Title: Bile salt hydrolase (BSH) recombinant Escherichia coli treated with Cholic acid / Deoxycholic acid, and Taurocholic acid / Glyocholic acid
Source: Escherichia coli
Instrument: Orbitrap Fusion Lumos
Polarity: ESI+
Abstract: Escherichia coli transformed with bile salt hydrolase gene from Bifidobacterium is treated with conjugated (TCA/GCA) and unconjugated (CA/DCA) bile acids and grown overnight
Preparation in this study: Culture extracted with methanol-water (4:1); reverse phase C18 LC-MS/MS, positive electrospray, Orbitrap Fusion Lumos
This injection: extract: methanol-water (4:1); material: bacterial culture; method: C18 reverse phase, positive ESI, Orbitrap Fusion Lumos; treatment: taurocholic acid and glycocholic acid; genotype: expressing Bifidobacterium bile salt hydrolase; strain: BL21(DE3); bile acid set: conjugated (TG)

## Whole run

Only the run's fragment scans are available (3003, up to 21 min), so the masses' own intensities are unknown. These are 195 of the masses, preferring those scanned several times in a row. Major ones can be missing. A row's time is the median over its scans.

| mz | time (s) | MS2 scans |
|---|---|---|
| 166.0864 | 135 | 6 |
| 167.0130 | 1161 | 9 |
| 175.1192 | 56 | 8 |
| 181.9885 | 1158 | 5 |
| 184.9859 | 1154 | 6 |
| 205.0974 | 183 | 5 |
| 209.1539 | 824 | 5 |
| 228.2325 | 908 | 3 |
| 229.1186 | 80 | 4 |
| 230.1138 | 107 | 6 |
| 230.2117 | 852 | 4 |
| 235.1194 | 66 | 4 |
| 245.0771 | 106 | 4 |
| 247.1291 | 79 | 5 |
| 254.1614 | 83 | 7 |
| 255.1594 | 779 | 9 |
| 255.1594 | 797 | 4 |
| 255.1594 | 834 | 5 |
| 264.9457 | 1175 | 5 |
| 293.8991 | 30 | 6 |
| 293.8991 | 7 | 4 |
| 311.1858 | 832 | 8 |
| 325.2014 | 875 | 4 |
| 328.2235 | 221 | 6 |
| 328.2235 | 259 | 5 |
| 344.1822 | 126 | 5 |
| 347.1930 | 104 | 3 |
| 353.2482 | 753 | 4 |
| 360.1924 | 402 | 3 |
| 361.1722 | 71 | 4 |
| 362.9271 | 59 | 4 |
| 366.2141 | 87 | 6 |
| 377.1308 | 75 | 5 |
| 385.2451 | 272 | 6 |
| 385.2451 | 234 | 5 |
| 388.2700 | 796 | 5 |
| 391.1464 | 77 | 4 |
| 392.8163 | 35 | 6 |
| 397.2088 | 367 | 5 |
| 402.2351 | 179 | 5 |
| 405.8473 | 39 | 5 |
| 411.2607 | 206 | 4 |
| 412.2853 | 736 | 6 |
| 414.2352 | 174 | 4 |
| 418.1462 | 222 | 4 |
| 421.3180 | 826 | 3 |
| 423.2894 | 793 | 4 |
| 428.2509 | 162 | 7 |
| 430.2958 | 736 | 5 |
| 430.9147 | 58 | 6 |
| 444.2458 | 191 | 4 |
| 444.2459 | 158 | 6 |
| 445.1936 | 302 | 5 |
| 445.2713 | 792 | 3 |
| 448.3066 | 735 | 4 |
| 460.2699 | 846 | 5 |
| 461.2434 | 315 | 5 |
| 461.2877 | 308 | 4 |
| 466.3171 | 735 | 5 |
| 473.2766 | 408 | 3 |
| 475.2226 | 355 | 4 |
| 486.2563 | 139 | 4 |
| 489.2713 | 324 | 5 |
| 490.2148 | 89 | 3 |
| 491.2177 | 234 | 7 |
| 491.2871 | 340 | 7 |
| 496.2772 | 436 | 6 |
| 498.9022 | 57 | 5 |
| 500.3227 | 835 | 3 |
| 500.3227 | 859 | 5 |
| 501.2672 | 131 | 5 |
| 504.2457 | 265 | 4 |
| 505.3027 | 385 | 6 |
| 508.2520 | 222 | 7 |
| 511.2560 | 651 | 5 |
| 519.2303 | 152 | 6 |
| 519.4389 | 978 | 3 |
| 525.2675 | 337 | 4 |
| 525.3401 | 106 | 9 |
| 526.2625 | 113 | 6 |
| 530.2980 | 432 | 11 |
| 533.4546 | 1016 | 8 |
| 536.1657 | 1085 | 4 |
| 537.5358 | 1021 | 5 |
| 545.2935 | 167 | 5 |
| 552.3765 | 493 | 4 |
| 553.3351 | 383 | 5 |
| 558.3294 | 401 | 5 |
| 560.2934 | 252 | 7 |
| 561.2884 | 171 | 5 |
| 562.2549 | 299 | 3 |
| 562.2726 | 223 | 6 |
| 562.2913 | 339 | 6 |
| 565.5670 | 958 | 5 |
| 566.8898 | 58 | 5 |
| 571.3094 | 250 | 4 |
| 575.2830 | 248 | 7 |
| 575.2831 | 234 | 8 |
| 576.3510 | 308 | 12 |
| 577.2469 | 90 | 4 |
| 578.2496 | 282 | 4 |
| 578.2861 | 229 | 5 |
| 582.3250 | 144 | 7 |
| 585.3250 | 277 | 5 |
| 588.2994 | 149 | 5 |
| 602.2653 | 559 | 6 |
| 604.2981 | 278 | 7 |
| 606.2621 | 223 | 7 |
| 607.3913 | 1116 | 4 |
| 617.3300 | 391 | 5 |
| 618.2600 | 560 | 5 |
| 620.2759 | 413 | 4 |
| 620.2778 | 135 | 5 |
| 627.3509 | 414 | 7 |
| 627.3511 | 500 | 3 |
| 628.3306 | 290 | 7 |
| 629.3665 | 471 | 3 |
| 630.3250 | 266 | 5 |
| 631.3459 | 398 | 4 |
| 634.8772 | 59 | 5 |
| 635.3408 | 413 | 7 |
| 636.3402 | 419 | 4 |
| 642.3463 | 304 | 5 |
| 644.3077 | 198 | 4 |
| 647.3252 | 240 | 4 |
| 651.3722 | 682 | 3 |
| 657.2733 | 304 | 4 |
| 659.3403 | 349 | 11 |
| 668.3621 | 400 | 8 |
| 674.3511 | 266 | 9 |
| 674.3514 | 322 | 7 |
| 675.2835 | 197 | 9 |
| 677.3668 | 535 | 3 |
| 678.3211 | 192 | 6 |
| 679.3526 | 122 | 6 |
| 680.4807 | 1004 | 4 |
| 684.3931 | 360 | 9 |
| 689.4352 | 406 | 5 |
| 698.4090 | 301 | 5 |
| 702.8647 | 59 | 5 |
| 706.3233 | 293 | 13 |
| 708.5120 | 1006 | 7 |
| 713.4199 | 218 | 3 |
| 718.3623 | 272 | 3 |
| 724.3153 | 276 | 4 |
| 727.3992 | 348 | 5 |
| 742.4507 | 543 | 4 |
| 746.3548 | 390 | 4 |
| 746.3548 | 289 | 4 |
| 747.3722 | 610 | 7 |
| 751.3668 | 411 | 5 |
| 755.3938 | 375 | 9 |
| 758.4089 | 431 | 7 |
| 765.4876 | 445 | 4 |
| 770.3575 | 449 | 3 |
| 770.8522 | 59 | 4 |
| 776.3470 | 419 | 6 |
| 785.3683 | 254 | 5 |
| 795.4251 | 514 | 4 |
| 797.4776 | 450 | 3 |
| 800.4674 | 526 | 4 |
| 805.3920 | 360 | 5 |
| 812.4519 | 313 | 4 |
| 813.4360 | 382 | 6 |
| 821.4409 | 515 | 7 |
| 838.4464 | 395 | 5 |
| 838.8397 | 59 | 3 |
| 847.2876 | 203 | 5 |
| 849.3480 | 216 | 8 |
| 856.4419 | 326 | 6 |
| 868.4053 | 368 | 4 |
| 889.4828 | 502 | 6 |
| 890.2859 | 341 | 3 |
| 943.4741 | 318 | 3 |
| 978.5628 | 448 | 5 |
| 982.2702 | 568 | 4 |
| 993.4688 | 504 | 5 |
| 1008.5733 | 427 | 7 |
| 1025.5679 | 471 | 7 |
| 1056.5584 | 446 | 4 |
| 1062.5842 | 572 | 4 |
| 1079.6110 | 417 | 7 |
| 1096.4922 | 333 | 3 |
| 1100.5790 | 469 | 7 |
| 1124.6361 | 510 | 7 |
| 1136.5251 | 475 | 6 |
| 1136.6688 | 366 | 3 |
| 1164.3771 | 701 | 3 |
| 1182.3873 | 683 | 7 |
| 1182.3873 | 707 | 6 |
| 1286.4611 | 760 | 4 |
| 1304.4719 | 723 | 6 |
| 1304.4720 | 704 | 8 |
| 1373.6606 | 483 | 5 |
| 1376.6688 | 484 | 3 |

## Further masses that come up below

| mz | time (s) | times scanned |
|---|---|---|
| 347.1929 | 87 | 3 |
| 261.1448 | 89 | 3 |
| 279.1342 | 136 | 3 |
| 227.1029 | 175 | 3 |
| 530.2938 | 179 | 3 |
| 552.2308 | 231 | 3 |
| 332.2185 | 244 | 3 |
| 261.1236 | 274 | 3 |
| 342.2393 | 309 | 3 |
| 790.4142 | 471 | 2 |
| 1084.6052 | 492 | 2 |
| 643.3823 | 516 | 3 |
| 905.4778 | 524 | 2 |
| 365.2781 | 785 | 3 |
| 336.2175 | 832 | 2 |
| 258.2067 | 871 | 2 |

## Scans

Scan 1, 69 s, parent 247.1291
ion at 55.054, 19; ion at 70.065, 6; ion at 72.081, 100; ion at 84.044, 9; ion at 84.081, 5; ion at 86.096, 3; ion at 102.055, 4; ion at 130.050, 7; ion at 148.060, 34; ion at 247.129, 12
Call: Val-Glu, C10H18N2O5, [M+H]+, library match (level 2). SMILES CC(C)C(N)C(=O)NC(CCC(=O)O)C(=O)O Regioisomers cannot be ruled out by MS2. Compound class: Carboxylic acids and derivatives.
Annotated peaks:
55.054 C4H7+ (loss of C6H12N2O5)
72.081 C4H10N+ valine immonium
84.044 C4H6NO+ (loss of C6H13NO4)
102.055 C4H8NO2+ (loss of C6H11NO3)
130.050 C5H8NO3+ (loss of C5H11NO2)
247.129 C10H19N2O5+ (precursor)

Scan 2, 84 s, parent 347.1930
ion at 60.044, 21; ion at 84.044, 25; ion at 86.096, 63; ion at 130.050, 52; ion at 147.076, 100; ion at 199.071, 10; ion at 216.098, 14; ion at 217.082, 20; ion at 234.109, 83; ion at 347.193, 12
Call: Tentatively Ile-Ser-Gln, CCC(C)C(N)C(=O)NC(CO)C(=O)NC(CCC(N)=O)C(=O)O or a related isomer (C14H26N4O6, [M+H]+). Class: Polypeptides.
Annotated peaks:
60.044 C2H6NO+
84.044 C4H6NO+
86.096 C5H12N+
130.050 C5H8NO3+
147.076 C5H11N2O3+
199.071 C8H11N2O4+ (loss of C6H16N2O2)
216.098 C8H14N3O4+ (loss of C6H13NO2)
217.082 C8H13N2O5+ (loss of C6H14N2O)
234.109 C8H16N3O5+ (loss of C6H11NO)
347.193 C14H27N4O6+ (precursor)
Possible structures for C14H26N4O6 [M+H]+ (probability):
0.26 Ile-Ser-Gln, CCC(C)C(N)C(=O)NC(CO)C(=O)NC(CCC(N)=O)C(=O)O
0.74 something else

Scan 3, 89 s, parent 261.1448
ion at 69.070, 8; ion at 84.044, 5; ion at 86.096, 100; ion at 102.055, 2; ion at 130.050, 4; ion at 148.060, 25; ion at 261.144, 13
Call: Putatively Leu-Glu (C11H20N2O5, [M+H]+): CC(C)CC(N)C(=O)NC(CCC(=O)O)C(=O)O Ambiguous: Isoleucylglutamate (CCC(C)C(N)C(=O)NC(CCC(=O)O)C(=O)O) fits too. Class: Organic acids and derivatives > Carboxylic acids and derivatives.
Annotated peaks:
69.070 C5H9+ (loss of C6H12N2O5)
84.044 C4H6NO+ (loss of C7H15NO4)
86.096 C5H12N+ (loss of C6H9NO5)
102.055 C4H8NO2+ (loss of C7H13NO3)
130.050 C5H8NO3+ (loss of C6H13NO2)
261.144 C11H21N2O5+ (precursor)

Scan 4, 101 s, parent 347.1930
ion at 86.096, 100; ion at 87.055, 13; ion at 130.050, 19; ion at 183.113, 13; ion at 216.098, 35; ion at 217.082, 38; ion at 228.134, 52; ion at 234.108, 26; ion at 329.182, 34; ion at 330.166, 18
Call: Tentatively Ile-Asn-Thr, CCC(C)C(N)C(=O)NC(CC(N)=O)C(=O)NC(C(=O)O)C(C)O or a related isomer (C14H26N4O6, [M+H]+). Class: Polypeptides.
Annotated peaks:
86.096 C5H12N+
87.055 C3H7N2O+
130.050 C5H8NO3+
183.113 C9H15N2O2+ (loss of C5H12N2O4)
216.098 C8H14N3O4+ (loss of C6H13NO2)
217.082 C8H13N2O5+ (loss of C6H14N2O)
228.134 C10H18N3O3+ (loss of C4H9NO3)
234.108 C8H16N3O5+ (loss of C6H11NO)
329.182 C14H25N4O5+ (loss of H2O)
330.166 C14H24N3O6+ (loss of NH3)
Possible structures for C14H26N4O6 [M+H]+ (probability):
0.42 Ile-Asn-Thr, CCC(C)C(N)C(=O)NC(CC(N)=O)C(=O)NC(C(=O)O)C(C)O
0.07 Leu-Asn-Thr, CC(C)CC(N)C(=O)NC(CC(N)=O)C(=O)NC(C(=O)O)C(C)O
0.51 something else

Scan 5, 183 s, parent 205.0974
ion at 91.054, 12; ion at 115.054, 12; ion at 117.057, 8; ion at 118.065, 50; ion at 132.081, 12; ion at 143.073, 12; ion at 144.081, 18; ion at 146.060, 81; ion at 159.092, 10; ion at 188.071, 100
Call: C11H12N2O2, seen as [M+H]+. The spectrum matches Tryptophan, NC(Cc1c[nH]c2ccccc12)C(=O)O (MSI level 2). Isomers are not excluded. Compound class: Organoheterocyclic compounds > Indoles and derivatives.
Annotated peaks:
91.054 C7H7+ (loss of C4H6N2O2)
115.054 C9H7+ (loss of C2H6N2O2)
118.065 C8H8N+ from *c1c[nH]c2ccccc12
132.081 C9H10N+ from *Cc1c[nH]c2ccccc12
143.073 C10H9N+•
144.081 C10H10N+ (loss of CH3NO2)
146.060 C9H8NO+ (loss of C2H5NO)
159.092 C10H11N2+ tryptophan immonium
188.071 C11H10NO2+ (loss of NH3)

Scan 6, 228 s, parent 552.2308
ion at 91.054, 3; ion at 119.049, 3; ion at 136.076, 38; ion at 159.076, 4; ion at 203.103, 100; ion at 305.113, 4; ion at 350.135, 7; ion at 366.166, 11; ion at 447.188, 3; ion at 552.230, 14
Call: Tentatively CC(NC(=O)C(N)CC(=O)O)C(=O)NC(Cc1ccc(O)cc1)C(=O)N1CCCC1C(=O)NC(CO)C(=O)O or a related isomer (C24H33N5O10, [M+H]+). Class: Polypeptides.
Annotated peaks:
136.076 C8H10NO+
203.103 C8H15N2O4+
305.113 C15H17N2O5+
350.135 C16H20N3O6+
366.166 C17H24N3O6+ (loss of C7H10N2O4)
552.230 C24H34N5O10+ (precursor)
Possible structures for C24H33N5O10 [M+H]+ (probability):
0.33 CC(NC(=O)C(N)CC(=O)O)C(=O)NC(Cc1ccc(O)cc1)C(=O)N1CCCC1C(=O)NC(CO)C(=O)O
0.67 something else

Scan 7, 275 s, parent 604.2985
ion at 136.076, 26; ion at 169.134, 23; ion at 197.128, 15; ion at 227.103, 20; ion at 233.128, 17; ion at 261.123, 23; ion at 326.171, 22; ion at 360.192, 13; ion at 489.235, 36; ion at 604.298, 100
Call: Likely beta-casochemotide-1, CC(C)C(NC(=O)C1CCCN1C(=O)C(N)Cc1ccc(O)cc1)C(=O)NC(CCC(=O)O)C(=O)N1CCCC1C(=O)O or a close isomer (C29H41N5O9, [M+H]+). Class: Polypeptides.
Annotated peaks:
136.076 C8H10NO+
169.134 C9H17N2O+
197.128 C10H17N2O2+
227.103 C10H15N2O4+
233.128 C13H17N2O2+
261.123 C14H17N2O3+
326.171 C15H24N3O5+
360.192 C19H26N3O4+
489.235 C24H33N4O7+ (loss of C5H9NO2)
604.298 C29H42N5O9+ (precursor)

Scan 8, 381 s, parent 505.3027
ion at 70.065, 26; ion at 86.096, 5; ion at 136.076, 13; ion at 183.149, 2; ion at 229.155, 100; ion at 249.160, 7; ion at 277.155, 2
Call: Tentatively CCC(C)C(NC(=O)C1CCCN1C(=O)C(NC(=O)C(N)Cc1ccc(O)cc1)C(C)CC)C(=O)O or a related isomer (C26H40N4O6, [M+H]+).
Annotated peaks:
70.065 C4H8N+
86.096 C5H12N+
136.076 C8H10NO+
229.155 C11H21N2O3+
249.160 C14H21N2O2+

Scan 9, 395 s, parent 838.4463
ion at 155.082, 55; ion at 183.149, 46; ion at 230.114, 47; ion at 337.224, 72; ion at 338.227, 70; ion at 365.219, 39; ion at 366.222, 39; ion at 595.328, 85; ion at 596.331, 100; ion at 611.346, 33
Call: Tentatively CCC(C)C(NC(=O)C1CCCN1C(=O)CNC(=O)C1CCCN1C(=O)C(Cc1ccccc1)NC(=O)C1CCCN1)C(=O)N1CCCC1C(=O)NC(CC(N)=O)C(=O)O or a related isomer (C41H59N9O10, [M+H]+).
Annotated peaks:
155.082 C7H11N2O2+
183.149 C10H19N2O+
230.114 C9H16N3O4+
337.224 C17H29N4O3+
366.222 C27H28N+
595.328 C36H43N4O4+
596.331 C29H42N9O5+
Possible structures for C41H59N9O10 [M+H]+ (probability):
0.11 CCC(C)C(NC(=O)C1CCCN1C(=O)CNC(=O)C1CCCN1C(=O)C(Cc1ccccc1)NC(=O)C1CCCN1)C(=O)N1CCCC1C(=O)NC(CC(N)=O)C(=O)O
0.89 something else

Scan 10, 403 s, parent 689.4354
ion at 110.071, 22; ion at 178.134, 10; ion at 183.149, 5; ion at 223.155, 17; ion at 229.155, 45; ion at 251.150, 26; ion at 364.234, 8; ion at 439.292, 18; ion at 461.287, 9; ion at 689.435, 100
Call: Tentatively CC(C)CC(N)C(=O)NC(Cc1cnc[nH]1)C(=O)NC(CC(C)C)C(=O)N1CCCC1C(=O)NC(CC(C)C)C(=O)N1CCCC1C(=O)O or a related isomer (C34H56N8O7, [M+H]+). Class: Polypeptides.
Annotated peaks:
110.071 C5H8N3+
178.134 C10H16N3+
183.149 C10H19N2O+
223.155 C11H19N4O+
229.155 C11H21N2O3+
251.150 C12H19N4O2+
364.234 C18H30N5O3+
461.287 C23H37N6O4+
689.435 C34H57N8O7+ (precursor)
Possible structures for C34H56N8O7 [M+H]+ (probability):
0.37 CC(C)CC(N)C(=O)NC(Cc1cnc[nH]1)C(=O)NC(CC(C)C)C(=O)N1CCCC1C(=O)NC(CC(C)C)C(=O)N1CCCC1C(=O)O
0.63 something else

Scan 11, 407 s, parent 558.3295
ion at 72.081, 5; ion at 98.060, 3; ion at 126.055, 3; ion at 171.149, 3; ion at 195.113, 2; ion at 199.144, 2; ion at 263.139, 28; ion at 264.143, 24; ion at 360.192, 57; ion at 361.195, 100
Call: Likely CC(C)C(N)C(=O)NC(C(=O)N1CCCC1C(=O)N1CCCC1C(=O)NC(Cc1ccccc1)C(=O)O)C(C)C or a close isomer (C29H43N5O6, [M+H]+). Class: Polypeptides.
Annotated peaks:
72.081 C4H10N+
263.139 C14H19N2O3+
360.192 C19H26N3O4+ (loss of C10H18N2O2)
361.195 C14H27N5O6+•

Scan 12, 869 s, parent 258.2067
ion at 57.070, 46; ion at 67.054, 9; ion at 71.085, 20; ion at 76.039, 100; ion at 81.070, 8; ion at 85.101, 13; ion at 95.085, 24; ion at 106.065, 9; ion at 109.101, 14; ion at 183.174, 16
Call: C14H27NO3, seen as [M+H]+. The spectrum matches N-Lauroylglycine, CCCCCCCCCCCC(=O)NCC(=O)O (MSI level 2). Chain isomers are possible. Compound class: Organic acids and derivatives > Carboxylic acids and derivatives.
Annotated peaks:
57.070 C4H9+
67.054 C5H7+ (loss of C9H21NO3)
71.085 C5H11+ (loss of C9H17NO3)
76.039 C2H6NO2+ (loss of C12H22O)
81.070 C6H9+ (loss of C8H19NO3)
85.101 C6H13+ (loss of C8H15NO3)
95.085 C7H11+ (loss of C7H17NO3)
109.101 C8H13+ (loss of C6H15NO3)

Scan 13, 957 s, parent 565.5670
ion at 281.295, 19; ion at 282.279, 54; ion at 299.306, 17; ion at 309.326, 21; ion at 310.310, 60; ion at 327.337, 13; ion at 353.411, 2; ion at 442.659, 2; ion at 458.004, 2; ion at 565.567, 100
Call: Likely N-[2-(hexadecanoylamino)ethyl]octadecanamide, CCCCCCCCCCCCCCCCCC(=O)NCCNC(=O)CCCCCCCCCCCCCCC or a close isomer (C36H72N2O2, [M+H]+).
Annotated peaks:
281.295 C18H37N2+
282.279 C18H36NO+
299.306 C18H39N2O+
309.326 C20H41N2+
310.310 C20H40NO+
327.337 C20H43N2O+
565.567 C36H73N2O2+ (precursor)

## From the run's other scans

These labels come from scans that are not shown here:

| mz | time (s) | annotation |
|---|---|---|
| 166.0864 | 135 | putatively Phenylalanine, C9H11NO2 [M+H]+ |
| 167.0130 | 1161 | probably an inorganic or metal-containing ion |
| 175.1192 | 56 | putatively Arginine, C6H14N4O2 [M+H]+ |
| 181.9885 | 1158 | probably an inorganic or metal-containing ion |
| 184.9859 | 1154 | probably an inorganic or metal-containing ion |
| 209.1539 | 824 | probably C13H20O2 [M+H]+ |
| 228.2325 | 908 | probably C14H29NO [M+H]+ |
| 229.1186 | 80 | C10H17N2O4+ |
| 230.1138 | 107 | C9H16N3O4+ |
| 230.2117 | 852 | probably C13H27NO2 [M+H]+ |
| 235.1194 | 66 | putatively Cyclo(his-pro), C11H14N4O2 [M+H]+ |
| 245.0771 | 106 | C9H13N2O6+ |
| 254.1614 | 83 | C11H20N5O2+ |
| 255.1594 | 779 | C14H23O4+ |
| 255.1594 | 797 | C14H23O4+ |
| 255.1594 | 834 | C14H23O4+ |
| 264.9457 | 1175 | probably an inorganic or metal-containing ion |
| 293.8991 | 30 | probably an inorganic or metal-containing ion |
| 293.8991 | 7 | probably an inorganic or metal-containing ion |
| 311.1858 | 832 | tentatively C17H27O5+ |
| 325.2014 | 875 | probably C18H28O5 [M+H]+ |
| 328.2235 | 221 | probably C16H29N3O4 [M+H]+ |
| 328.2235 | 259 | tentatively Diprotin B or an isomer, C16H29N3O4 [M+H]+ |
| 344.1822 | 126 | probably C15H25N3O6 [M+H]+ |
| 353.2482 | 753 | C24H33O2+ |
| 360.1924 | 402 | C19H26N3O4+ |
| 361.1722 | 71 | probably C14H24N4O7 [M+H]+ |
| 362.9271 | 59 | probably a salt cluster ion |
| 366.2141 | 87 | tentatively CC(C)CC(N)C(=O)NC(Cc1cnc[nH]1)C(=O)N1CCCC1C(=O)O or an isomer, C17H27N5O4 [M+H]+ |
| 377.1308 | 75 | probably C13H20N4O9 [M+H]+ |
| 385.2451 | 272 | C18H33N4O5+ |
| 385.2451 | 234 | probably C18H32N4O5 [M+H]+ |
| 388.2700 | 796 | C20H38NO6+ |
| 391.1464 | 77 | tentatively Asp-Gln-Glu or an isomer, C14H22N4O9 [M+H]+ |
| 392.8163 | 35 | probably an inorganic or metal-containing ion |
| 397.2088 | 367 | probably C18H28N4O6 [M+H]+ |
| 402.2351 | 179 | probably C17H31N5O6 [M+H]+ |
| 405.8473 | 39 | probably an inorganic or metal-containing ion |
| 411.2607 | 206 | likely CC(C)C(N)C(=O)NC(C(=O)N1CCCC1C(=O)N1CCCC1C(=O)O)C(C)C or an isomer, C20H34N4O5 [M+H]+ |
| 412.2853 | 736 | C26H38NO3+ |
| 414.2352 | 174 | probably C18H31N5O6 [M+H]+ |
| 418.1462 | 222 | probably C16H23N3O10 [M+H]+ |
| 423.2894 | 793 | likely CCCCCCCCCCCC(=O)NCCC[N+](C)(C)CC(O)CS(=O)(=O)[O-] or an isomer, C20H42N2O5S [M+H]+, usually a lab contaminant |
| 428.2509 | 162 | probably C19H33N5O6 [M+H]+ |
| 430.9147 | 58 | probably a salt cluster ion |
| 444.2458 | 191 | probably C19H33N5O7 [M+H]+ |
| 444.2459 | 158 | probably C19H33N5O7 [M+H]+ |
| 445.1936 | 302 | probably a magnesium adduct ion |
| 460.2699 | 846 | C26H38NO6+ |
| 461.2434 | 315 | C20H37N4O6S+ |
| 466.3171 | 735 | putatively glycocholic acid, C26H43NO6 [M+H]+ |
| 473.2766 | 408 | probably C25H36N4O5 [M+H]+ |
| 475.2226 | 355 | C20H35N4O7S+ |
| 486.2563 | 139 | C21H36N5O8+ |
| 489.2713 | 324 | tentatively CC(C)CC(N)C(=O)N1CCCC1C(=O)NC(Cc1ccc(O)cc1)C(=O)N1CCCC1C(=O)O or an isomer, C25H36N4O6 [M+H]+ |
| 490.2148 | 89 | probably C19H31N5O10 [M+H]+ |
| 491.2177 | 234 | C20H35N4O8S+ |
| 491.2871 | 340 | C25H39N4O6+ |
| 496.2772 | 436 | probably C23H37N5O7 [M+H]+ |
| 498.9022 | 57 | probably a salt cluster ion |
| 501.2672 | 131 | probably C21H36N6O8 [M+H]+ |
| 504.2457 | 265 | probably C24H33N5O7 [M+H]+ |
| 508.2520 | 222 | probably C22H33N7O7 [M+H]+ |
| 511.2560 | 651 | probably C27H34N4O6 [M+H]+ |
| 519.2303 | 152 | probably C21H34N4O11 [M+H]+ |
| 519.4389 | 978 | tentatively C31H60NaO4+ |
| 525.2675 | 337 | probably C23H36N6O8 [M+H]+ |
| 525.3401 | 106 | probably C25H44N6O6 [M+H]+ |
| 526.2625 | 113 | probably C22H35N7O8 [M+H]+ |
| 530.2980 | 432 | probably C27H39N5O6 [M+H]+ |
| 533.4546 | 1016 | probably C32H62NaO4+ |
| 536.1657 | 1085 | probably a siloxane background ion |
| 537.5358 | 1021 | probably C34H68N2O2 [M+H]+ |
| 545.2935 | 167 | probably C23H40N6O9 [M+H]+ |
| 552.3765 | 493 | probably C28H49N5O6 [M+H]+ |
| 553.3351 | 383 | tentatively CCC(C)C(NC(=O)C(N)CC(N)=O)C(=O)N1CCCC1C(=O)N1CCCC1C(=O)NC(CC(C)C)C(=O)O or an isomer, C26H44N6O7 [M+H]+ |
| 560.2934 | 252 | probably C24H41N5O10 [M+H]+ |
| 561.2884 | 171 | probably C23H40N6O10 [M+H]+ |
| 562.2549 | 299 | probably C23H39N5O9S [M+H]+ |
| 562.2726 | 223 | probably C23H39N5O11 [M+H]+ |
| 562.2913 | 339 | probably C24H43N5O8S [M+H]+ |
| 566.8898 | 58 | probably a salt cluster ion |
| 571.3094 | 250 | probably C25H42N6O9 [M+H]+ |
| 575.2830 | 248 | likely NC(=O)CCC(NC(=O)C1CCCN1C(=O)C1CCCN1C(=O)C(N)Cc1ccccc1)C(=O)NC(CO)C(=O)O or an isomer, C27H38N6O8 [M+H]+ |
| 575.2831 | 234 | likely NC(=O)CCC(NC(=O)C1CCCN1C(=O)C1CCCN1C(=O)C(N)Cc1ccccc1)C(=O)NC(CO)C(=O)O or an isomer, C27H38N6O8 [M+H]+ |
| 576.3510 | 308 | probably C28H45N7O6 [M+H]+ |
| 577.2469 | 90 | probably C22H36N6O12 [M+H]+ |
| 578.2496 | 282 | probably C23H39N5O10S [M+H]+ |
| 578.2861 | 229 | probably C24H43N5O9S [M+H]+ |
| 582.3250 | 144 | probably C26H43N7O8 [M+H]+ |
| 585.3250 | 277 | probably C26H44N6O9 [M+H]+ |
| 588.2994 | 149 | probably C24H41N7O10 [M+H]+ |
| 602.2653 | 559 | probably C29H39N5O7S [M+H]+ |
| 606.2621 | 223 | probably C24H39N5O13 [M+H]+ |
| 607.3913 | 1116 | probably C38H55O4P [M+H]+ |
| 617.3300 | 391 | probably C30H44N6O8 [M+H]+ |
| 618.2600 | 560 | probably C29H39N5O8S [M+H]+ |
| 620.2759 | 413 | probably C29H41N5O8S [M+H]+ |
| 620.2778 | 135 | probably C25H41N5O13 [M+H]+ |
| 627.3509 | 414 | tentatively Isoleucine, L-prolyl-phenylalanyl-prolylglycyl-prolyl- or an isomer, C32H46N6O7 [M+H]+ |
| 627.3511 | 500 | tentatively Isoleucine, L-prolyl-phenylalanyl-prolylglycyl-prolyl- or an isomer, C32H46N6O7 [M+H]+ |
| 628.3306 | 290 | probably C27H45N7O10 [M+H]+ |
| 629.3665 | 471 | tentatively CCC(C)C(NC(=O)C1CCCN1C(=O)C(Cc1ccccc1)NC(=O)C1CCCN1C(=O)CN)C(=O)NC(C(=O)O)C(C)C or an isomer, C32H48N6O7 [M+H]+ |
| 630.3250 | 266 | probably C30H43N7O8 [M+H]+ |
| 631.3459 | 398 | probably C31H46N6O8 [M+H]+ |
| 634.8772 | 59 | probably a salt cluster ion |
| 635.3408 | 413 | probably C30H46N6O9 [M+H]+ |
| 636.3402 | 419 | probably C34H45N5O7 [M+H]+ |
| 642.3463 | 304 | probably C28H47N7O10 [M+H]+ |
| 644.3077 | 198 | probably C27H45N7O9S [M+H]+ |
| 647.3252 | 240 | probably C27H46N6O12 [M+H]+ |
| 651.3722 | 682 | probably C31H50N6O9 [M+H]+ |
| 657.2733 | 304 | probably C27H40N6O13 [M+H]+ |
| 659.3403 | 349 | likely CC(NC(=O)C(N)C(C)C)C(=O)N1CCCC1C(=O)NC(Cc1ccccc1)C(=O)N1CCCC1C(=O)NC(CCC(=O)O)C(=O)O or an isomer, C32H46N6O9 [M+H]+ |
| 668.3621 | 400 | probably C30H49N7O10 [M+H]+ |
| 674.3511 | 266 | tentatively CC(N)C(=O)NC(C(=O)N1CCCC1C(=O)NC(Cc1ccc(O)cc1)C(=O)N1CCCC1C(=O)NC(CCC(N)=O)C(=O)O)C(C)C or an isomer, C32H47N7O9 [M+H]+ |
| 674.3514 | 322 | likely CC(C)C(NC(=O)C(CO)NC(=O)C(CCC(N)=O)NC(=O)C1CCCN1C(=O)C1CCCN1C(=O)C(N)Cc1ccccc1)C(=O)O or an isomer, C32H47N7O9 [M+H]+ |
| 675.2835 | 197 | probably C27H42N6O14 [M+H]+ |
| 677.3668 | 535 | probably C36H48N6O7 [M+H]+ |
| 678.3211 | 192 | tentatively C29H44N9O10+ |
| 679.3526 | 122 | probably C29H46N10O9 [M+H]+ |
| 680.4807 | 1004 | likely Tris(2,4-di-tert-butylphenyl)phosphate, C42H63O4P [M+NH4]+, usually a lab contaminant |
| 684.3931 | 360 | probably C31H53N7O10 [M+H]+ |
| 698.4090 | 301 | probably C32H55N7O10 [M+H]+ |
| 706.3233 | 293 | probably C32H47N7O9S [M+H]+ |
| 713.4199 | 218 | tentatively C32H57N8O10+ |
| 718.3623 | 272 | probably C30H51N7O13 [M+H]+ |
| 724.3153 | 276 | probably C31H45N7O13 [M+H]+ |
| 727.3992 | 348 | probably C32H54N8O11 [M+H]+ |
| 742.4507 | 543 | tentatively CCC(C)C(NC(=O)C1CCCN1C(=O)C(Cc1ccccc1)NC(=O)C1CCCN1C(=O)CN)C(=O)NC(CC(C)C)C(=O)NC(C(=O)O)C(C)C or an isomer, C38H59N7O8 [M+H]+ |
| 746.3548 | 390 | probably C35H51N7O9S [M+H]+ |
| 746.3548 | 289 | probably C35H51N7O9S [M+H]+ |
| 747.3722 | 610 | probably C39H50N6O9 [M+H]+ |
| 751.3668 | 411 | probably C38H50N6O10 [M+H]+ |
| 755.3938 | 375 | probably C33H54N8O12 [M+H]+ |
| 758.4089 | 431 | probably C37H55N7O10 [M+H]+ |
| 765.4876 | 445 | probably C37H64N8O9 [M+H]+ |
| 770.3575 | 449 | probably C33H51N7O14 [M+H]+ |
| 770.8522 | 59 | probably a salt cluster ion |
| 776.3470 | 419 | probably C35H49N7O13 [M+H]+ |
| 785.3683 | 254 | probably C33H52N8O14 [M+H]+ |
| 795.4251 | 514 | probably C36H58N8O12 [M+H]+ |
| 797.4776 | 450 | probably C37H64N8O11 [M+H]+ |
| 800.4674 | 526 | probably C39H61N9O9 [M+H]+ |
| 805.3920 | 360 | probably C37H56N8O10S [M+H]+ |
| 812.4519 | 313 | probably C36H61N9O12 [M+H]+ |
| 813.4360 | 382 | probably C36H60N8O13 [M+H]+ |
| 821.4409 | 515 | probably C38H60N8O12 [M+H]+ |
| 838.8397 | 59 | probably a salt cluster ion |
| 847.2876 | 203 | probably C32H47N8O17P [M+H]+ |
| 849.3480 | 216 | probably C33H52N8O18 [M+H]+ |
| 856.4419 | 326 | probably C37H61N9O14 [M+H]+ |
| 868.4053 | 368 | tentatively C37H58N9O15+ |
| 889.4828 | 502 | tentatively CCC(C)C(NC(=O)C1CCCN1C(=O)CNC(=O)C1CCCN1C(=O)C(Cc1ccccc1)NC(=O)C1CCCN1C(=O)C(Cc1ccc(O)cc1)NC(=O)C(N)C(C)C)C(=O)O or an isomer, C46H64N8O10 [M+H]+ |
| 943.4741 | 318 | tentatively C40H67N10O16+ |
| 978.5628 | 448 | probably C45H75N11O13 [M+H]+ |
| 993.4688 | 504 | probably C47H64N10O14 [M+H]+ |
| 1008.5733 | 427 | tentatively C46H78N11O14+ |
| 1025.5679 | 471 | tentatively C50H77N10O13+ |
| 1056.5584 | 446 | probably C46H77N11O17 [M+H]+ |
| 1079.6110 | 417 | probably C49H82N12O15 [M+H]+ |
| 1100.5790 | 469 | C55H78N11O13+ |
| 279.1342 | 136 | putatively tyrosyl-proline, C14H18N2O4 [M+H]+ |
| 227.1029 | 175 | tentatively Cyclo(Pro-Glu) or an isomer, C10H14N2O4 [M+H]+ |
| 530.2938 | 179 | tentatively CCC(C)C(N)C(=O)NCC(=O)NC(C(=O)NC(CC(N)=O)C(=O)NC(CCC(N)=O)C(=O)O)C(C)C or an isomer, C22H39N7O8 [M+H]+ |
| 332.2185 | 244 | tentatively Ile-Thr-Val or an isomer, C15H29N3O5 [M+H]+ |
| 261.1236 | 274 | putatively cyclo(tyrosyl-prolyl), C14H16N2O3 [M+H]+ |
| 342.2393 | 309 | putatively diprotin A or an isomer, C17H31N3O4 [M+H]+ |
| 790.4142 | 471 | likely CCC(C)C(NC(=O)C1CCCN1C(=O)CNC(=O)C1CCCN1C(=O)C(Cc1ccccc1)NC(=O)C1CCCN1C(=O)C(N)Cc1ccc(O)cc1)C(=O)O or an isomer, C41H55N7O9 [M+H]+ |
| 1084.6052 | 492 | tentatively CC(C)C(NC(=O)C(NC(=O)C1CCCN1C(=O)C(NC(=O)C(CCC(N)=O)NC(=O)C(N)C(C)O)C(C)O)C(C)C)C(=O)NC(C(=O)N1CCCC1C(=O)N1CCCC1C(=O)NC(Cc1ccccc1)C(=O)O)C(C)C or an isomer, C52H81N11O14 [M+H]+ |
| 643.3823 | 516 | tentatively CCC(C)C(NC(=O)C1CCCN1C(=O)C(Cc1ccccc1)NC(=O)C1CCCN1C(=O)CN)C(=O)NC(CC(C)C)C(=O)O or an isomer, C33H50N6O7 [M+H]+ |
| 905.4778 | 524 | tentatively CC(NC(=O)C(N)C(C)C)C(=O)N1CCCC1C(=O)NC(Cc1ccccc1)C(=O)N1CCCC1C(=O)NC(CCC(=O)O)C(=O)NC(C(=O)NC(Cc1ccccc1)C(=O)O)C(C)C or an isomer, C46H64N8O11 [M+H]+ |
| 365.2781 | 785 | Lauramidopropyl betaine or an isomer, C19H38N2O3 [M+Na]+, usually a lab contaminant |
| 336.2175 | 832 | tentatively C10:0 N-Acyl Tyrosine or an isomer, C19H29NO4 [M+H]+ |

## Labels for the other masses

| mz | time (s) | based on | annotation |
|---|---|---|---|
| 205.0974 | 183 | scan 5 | putatively Tryptophan, C11H12N2O2 [M+H]+ |
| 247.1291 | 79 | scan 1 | putatively Val-Glu, C10H18N2O5 [M+H]+ |
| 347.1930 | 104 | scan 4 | tentatively Ile-Asn-Thr or an isomer, C14H26N4O6 [M+H]+ |
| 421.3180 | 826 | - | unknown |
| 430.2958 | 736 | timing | probably [M+H-2H2O]+ of the molecule that gives 466.3171 (putatively glycocholic acid) |
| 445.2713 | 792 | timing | probably [M+Na]+ of the molecule that gives 423.2894 (C20H42N2O5S), usually a lab contaminant |
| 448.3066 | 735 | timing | probably [M+H-H2O]+ of the molecule that gives 466.3171 (putatively glycocholic acid) |
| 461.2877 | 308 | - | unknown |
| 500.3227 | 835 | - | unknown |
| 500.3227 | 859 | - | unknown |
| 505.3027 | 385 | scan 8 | tentatively CCC(C)C(NC(=O)C1CCCN1C(=O)C(NC(=O)C(N)Cc1ccc(O)cc1)C(C)CC)C(=O)O or an isomer, C26H40N4O6 [M+H]+ |
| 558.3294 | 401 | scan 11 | likely CC(C)C(N)C(=O)NC(C(=O)N1CCCC1C(=O)N1CCCC1C(=O)NC(Cc1ccccc1)C(=O)O)C(C)C or an isomer, C29H43N5O6 [M+H]+ |
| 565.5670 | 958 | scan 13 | likely N-[2-(hexadecanoylamino)ethyl]octadecanamide or an isomer, C36H72N2O2 [M+H]+, usually a lab contaminant |
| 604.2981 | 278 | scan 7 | likely beta-casochemotide-1 or an isomer, C29H41N5O9 [M+H]+ |
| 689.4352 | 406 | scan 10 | tentatively CC(C)CC(N)C(=O)NC(Cc1cnc[nH]1)C(=O)NC(CC(C)C)C(=O)N1CCCC1C(=O)NC(CC(C)C)C(=O)N1CCCC1C(=O)O or an isomer, C34H56N8O7 [M+H]+ |
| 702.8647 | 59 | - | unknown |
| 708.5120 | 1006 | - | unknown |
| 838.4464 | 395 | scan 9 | tentatively CCC(C)C(NC(=O)C1CCCN1C(=O)CNC(=O)C1CCCN1C(=O)C(Cc1ccccc1)NC(=O)C1CCCN1)C(=O)N1CCCC1C(=O)NC(CC(N)=O)C(=O)O or an isomer, C41H59N9O10 [M+H]+ |
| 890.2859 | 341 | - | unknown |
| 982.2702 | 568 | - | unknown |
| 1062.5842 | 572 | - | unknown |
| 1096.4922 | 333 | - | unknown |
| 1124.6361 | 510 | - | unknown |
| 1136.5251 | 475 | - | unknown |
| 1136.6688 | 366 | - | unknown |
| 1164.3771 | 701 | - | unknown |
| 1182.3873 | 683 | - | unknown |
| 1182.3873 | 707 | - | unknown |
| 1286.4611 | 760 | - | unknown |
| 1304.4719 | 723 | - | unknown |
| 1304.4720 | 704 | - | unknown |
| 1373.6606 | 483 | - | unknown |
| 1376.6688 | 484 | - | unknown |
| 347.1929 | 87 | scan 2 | tentatively Ile-Ser-Gln or an isomer, C14H26N4O6 [M+H]+ |
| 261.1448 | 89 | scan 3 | putatively Leu-Glu or an isomer, C11H20N2O5 [M+H]+ |
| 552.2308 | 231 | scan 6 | tentatively CC(NC(=O)C(N)CC(=O)O)C(=O)NC(Cc1ccc(O)cc1)C(=O)N1CCCC1C(=O)NC(CO)C(=O)O or an isomer, C24H33N5O10 [M+H]+ |
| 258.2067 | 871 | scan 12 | putatively N-Lauroylglycine or an isomer, C14H27NO3 [M+H]+ |

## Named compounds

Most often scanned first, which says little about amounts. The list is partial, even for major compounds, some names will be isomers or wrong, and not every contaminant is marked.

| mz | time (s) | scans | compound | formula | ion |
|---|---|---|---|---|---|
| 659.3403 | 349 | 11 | likely CC(NC(=O)C(N)C(C)C)C(=O)N1CCCC1C(=O)NC(Cc1ccccc1)C(=O)N1CCCC1C(=O)NC(CCC(=O)O)C(=O)O or an isomer | C32H46N6O9 | [M+H]+ |
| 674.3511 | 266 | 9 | tentatively CC(N)C(=O)NC(C(=O)N1CCCC1C(=O)NC(Cc1ccc(O)cc1)C(=O)N1CCCC1C(=O)NC(CCC(N)=O)C(=O)O)C(C)C or an isomer | C32H47N7O9 | [M+H]+ |
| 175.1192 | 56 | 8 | putatively Arginine | C6H14N4O2 | [M+H]+ |
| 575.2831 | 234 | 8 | likely NC(=O)CCC(NC(=O)C1CCCN1C(=O)C1CCCN1C(=O)C(N)Cc1ccccc1)C(=O)NC(CO)C(=O)O or an isomer | C27H38N6O8 | [M+H]+ |
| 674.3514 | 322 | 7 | likely CC(C)C(NC(=O)C(CO)NC(=O)C(CCC(N)=O)NC(=O)C1CCCN1C(=O)C1CCCN1C(=O)C(N)Cc1ccccc1)C(=O)O or an isomer | C32H47N7O9 | [M+H]+ |
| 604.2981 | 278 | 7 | likely beta-casochemotide-1 or an isomer | C29H41N5O9 | [M+H]+ |
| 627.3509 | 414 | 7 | tentatively Isoleucine, L-prolyl-phenylalanyl-prolylglycyl-prolyl- or an isomer | C32H46N6O7 | [M+H]+ |
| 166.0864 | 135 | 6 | putatively Phenylalanine | C9H11NO2 | [M+H]+ |
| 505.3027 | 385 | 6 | tentatively CCC(C)C(NC(=O)C1CCCN1C(=O)C(NC(=O)C(N)Cc1ccc(O)cc1)C(C)CC)C(=O)O or an isomer | C26H40N4O6 | [M+H]+ |
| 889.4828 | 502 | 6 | tentatively CCC(C)C(NC(=O)C1CCCN1C(=O)CNC(=O)C1CCCN1C(=O)C(Cc1ccccc1)NC(=O)C1CCCN1C(=O)C(Cc1ccc(O)cc1)NC(=O)C(N)C(C)C)C(=O)O or an isomer | C46H64N8O10 | [M+H]+ |
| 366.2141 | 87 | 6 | tentatively CC(C)CC(N)C(=O)NC(Cc1cnc[nH]1)C(=O)N1CCCC1C(=O)O or an isomer | C17H27N5O4 | [M+H]+ |
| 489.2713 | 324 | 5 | tentatively CC(C)CC(N)C(=O)N1CCCC1C(=O)NC(Cc1ccc(O)cc1)C(=O)N1CCCC1C(=O)O or an isomer | C25H36N4O6 | [M+H]+ |
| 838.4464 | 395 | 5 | tentatively CCC(C)C(NC(=O)C1CCCN1C(=O)CNC(=O)C1CCCN1C(=O)C(Cc1ccccc1)NC(=O)C1CCCN1)C(=O)N1CCCC1C(=O)NC(CC(N)=O)C(=O)O or an isomer | C41H59N9O10 | [M+H]+ |
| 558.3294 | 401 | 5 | likely CC(C)C(N)C(=O)NC(C(=O)N1CCCC1C(=O)N1CCCC1C(=O)NC(Cc1ccccc1)C(=O)O)C(C)C or an isomer | C29H43N5O6 | [M+H]+ |
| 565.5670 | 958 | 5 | likely N-[2-(hexadecanoylamino)ethyl]octadecanamide or an isomer, usually a lab contaminant | C36H72N2O2 | [M+H]+ |
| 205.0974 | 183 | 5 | putatively Tryptophan | C11H12N2O2 | [M+H]+ |
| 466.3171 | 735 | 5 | putatively glycocholic acid | C26H43NO6 | [M+H]+ |
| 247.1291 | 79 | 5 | putatively Val-Glu | C10H18N2O5 | [M+H]+ |
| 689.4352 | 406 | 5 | tentatively CC(C)CC(N)C(=O)NC(Cc1cnc[nH]1)C(=O)NC(CC(C)C)C(=O)N1CCCC1C(=O)NC(CC(C)C)C(=O)N1CCCC1C(=O)O or an isomer | C34H56N8O7 | [M+H]+ |
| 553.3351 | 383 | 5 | tentatively CCC(C)C(NC(=O)C(N)CC(N)=O)C(=O)N1CCCC1C(=O)N1CCCC1C(=O)NC(CC(C)C)C(=O)O or an isomer | C26H44N6O7 | [M+H]+ |
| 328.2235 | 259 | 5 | tentatively Diprotin B or an isomer | C16H29N3O4 | [M+H]+ |
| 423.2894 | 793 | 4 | likely CCCCCCCCCCCC(=O)NCCC[N+](C)(C)CC(O)CS(=O)(=O)[O-] or an isomer, usually a lab contaminant | C20H42N2O5S | [M+H]+ |
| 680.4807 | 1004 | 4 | likely Tris(2,4-di-tert-butylphenyl)phosphate, usually a lab contaminant | C42H63O4P | [M+NH4]+ |
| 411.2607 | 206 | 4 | likely CC(C)C(N)C(=O)NC(C(=O)N1CCCC1C(=O)N1CCCC1C(=O)O)C(C)C or an isomer | C20H34N4O5 | [M+H]+ |
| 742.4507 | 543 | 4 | tentatively CCC(C)C(NC(=O)C1CCCN1C(=O)C(Cc1ccccc1)NC(=O)C1CCCN1C(=O)CN)C(=O)NC(CC(C)C)C(=O)NC(C(=O)O)C(C)C or an isomer | C38H59N7O8 | [M+H]+ |
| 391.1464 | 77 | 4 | tentatively Asp-Gln-Glu or an isomer | C14H22N4O9 | [M+H]+ |
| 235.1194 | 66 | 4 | putatively Cyclo(his-pro) | C11H14N4O2 | [M+H]+ |
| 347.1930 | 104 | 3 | tentatively Ile-Asn-Thr or an isomer | C14H26N4O6 | [M+H]+ |
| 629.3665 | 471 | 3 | tentatively CCC(C)C(NC(=O)C1CCCN1C(=O)C(Cc1ccccc1)NC(=O)C1CCCN1C(=O)CN)C(=O)NC(C(=O)O)C(C)C or an isomer | C32H48N6O7 | [M+H]+ |
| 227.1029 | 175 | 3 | tentatively Cyclo(Pro-Glu) or an isomer | C10H14N2O4 | [M+H]+ |
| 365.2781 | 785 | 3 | Lauramidopropyl betaine or an isomer, usually a lab contaminant | C19H38N2O3 | [M+Na]+ |
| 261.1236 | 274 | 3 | putatively cyclo(tyrosyl-prolyl) | C14H16N2O3 | [M+H]+ |
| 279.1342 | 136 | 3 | putatively tyrosyl-proline | C14H18N2O4 | [M+H]+ |
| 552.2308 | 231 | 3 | tentatively CC(NC(=O)C(N)CC(=O)O)C(=O)NC(Cc1ccc(O)cc1)C(=O)N1CCCC1C(=O)NC(CO)C(=O)O or an isomer | C24H33N5O10 | [M+H]+ |
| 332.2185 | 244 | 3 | tentatively Ile-Thr-Val or an isomer | C15H29N3O5 | [M+H]+ |
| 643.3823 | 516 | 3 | tentatively CCC(C)C(NC(=O)C1CCCN1C(=O)C(Cc1ccccc1)NC(=O)C1CCCN1C(=O)CN)C(=O)NC(CC(C)C)C(=O)O or an isomer | C33H50N6O7 | [M+H]+ |
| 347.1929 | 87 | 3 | tentatively Ile-Ser-Gln or an isomer | C14H26N4O6 | [M+H]+ |
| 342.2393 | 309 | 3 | putatively diprotin A or an isomer | C17H31N3O4 | [M+H]+ |
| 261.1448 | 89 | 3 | putatively Leu-Glu or an isomer | C11H20N2O5 | [M+H]+ |
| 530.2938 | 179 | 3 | tentatively CCC(C)C(N)C(=O)NCC(=O)NC(C(=O)NC(CC(N)=O)C(=O)NC(CCC(N)=O)C(=O)O)C(C)C or an isomer | C22H39N7O8 | [M+H]+ |
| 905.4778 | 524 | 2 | tentatively CC(NC(=O)C(N)C(C)C)C(=O)N1CCCC1C(=O)NC(Cc1ccccc1)C(=O)N1CCCC1C(=O)NC(CCC(=O)O)C(=O)NC(C(=O)NC(Cc1ccccc1)C(=O)O)C(C)C or an isomer | C46H64N8O11 | [M+H]+ |
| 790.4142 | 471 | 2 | likely CCC(C)C(NC(=O)C1CCCN1C(=O)CNC(=O)C1CCCN1C(=O)C(Cc1ccccc1)NC(=O)C1CCCN1C(=O)C(N)Cc1ccc(O)cc1)C(=O)O or an isomer | C41H55N7O9 | [M+H]+ |
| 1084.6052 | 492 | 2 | tentatively CC(C)C(NC(=O)C(NC(=O)C1CCCN1C(=O)C(NC(=O)C(CCC(N)=O)NC(=O)C(N)C(C)O)C(C)O)C(C)C)C(=O)NC(C(=O)N1CCCC1C(=O)N1CCCC1C(=O)NC(Cc1ccccc1)C(=O)O)C(C)C or an isomer | C52H81N11O14 | [M+H]+ |
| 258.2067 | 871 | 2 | putatively N-Lauroylglycine or an isomer | C14H27NO3 | [M+H]+ |
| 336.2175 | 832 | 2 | tentatively C10:0 N-Acyl Tyrosine or an isomer | C19H29NO4 | [M+H]+ |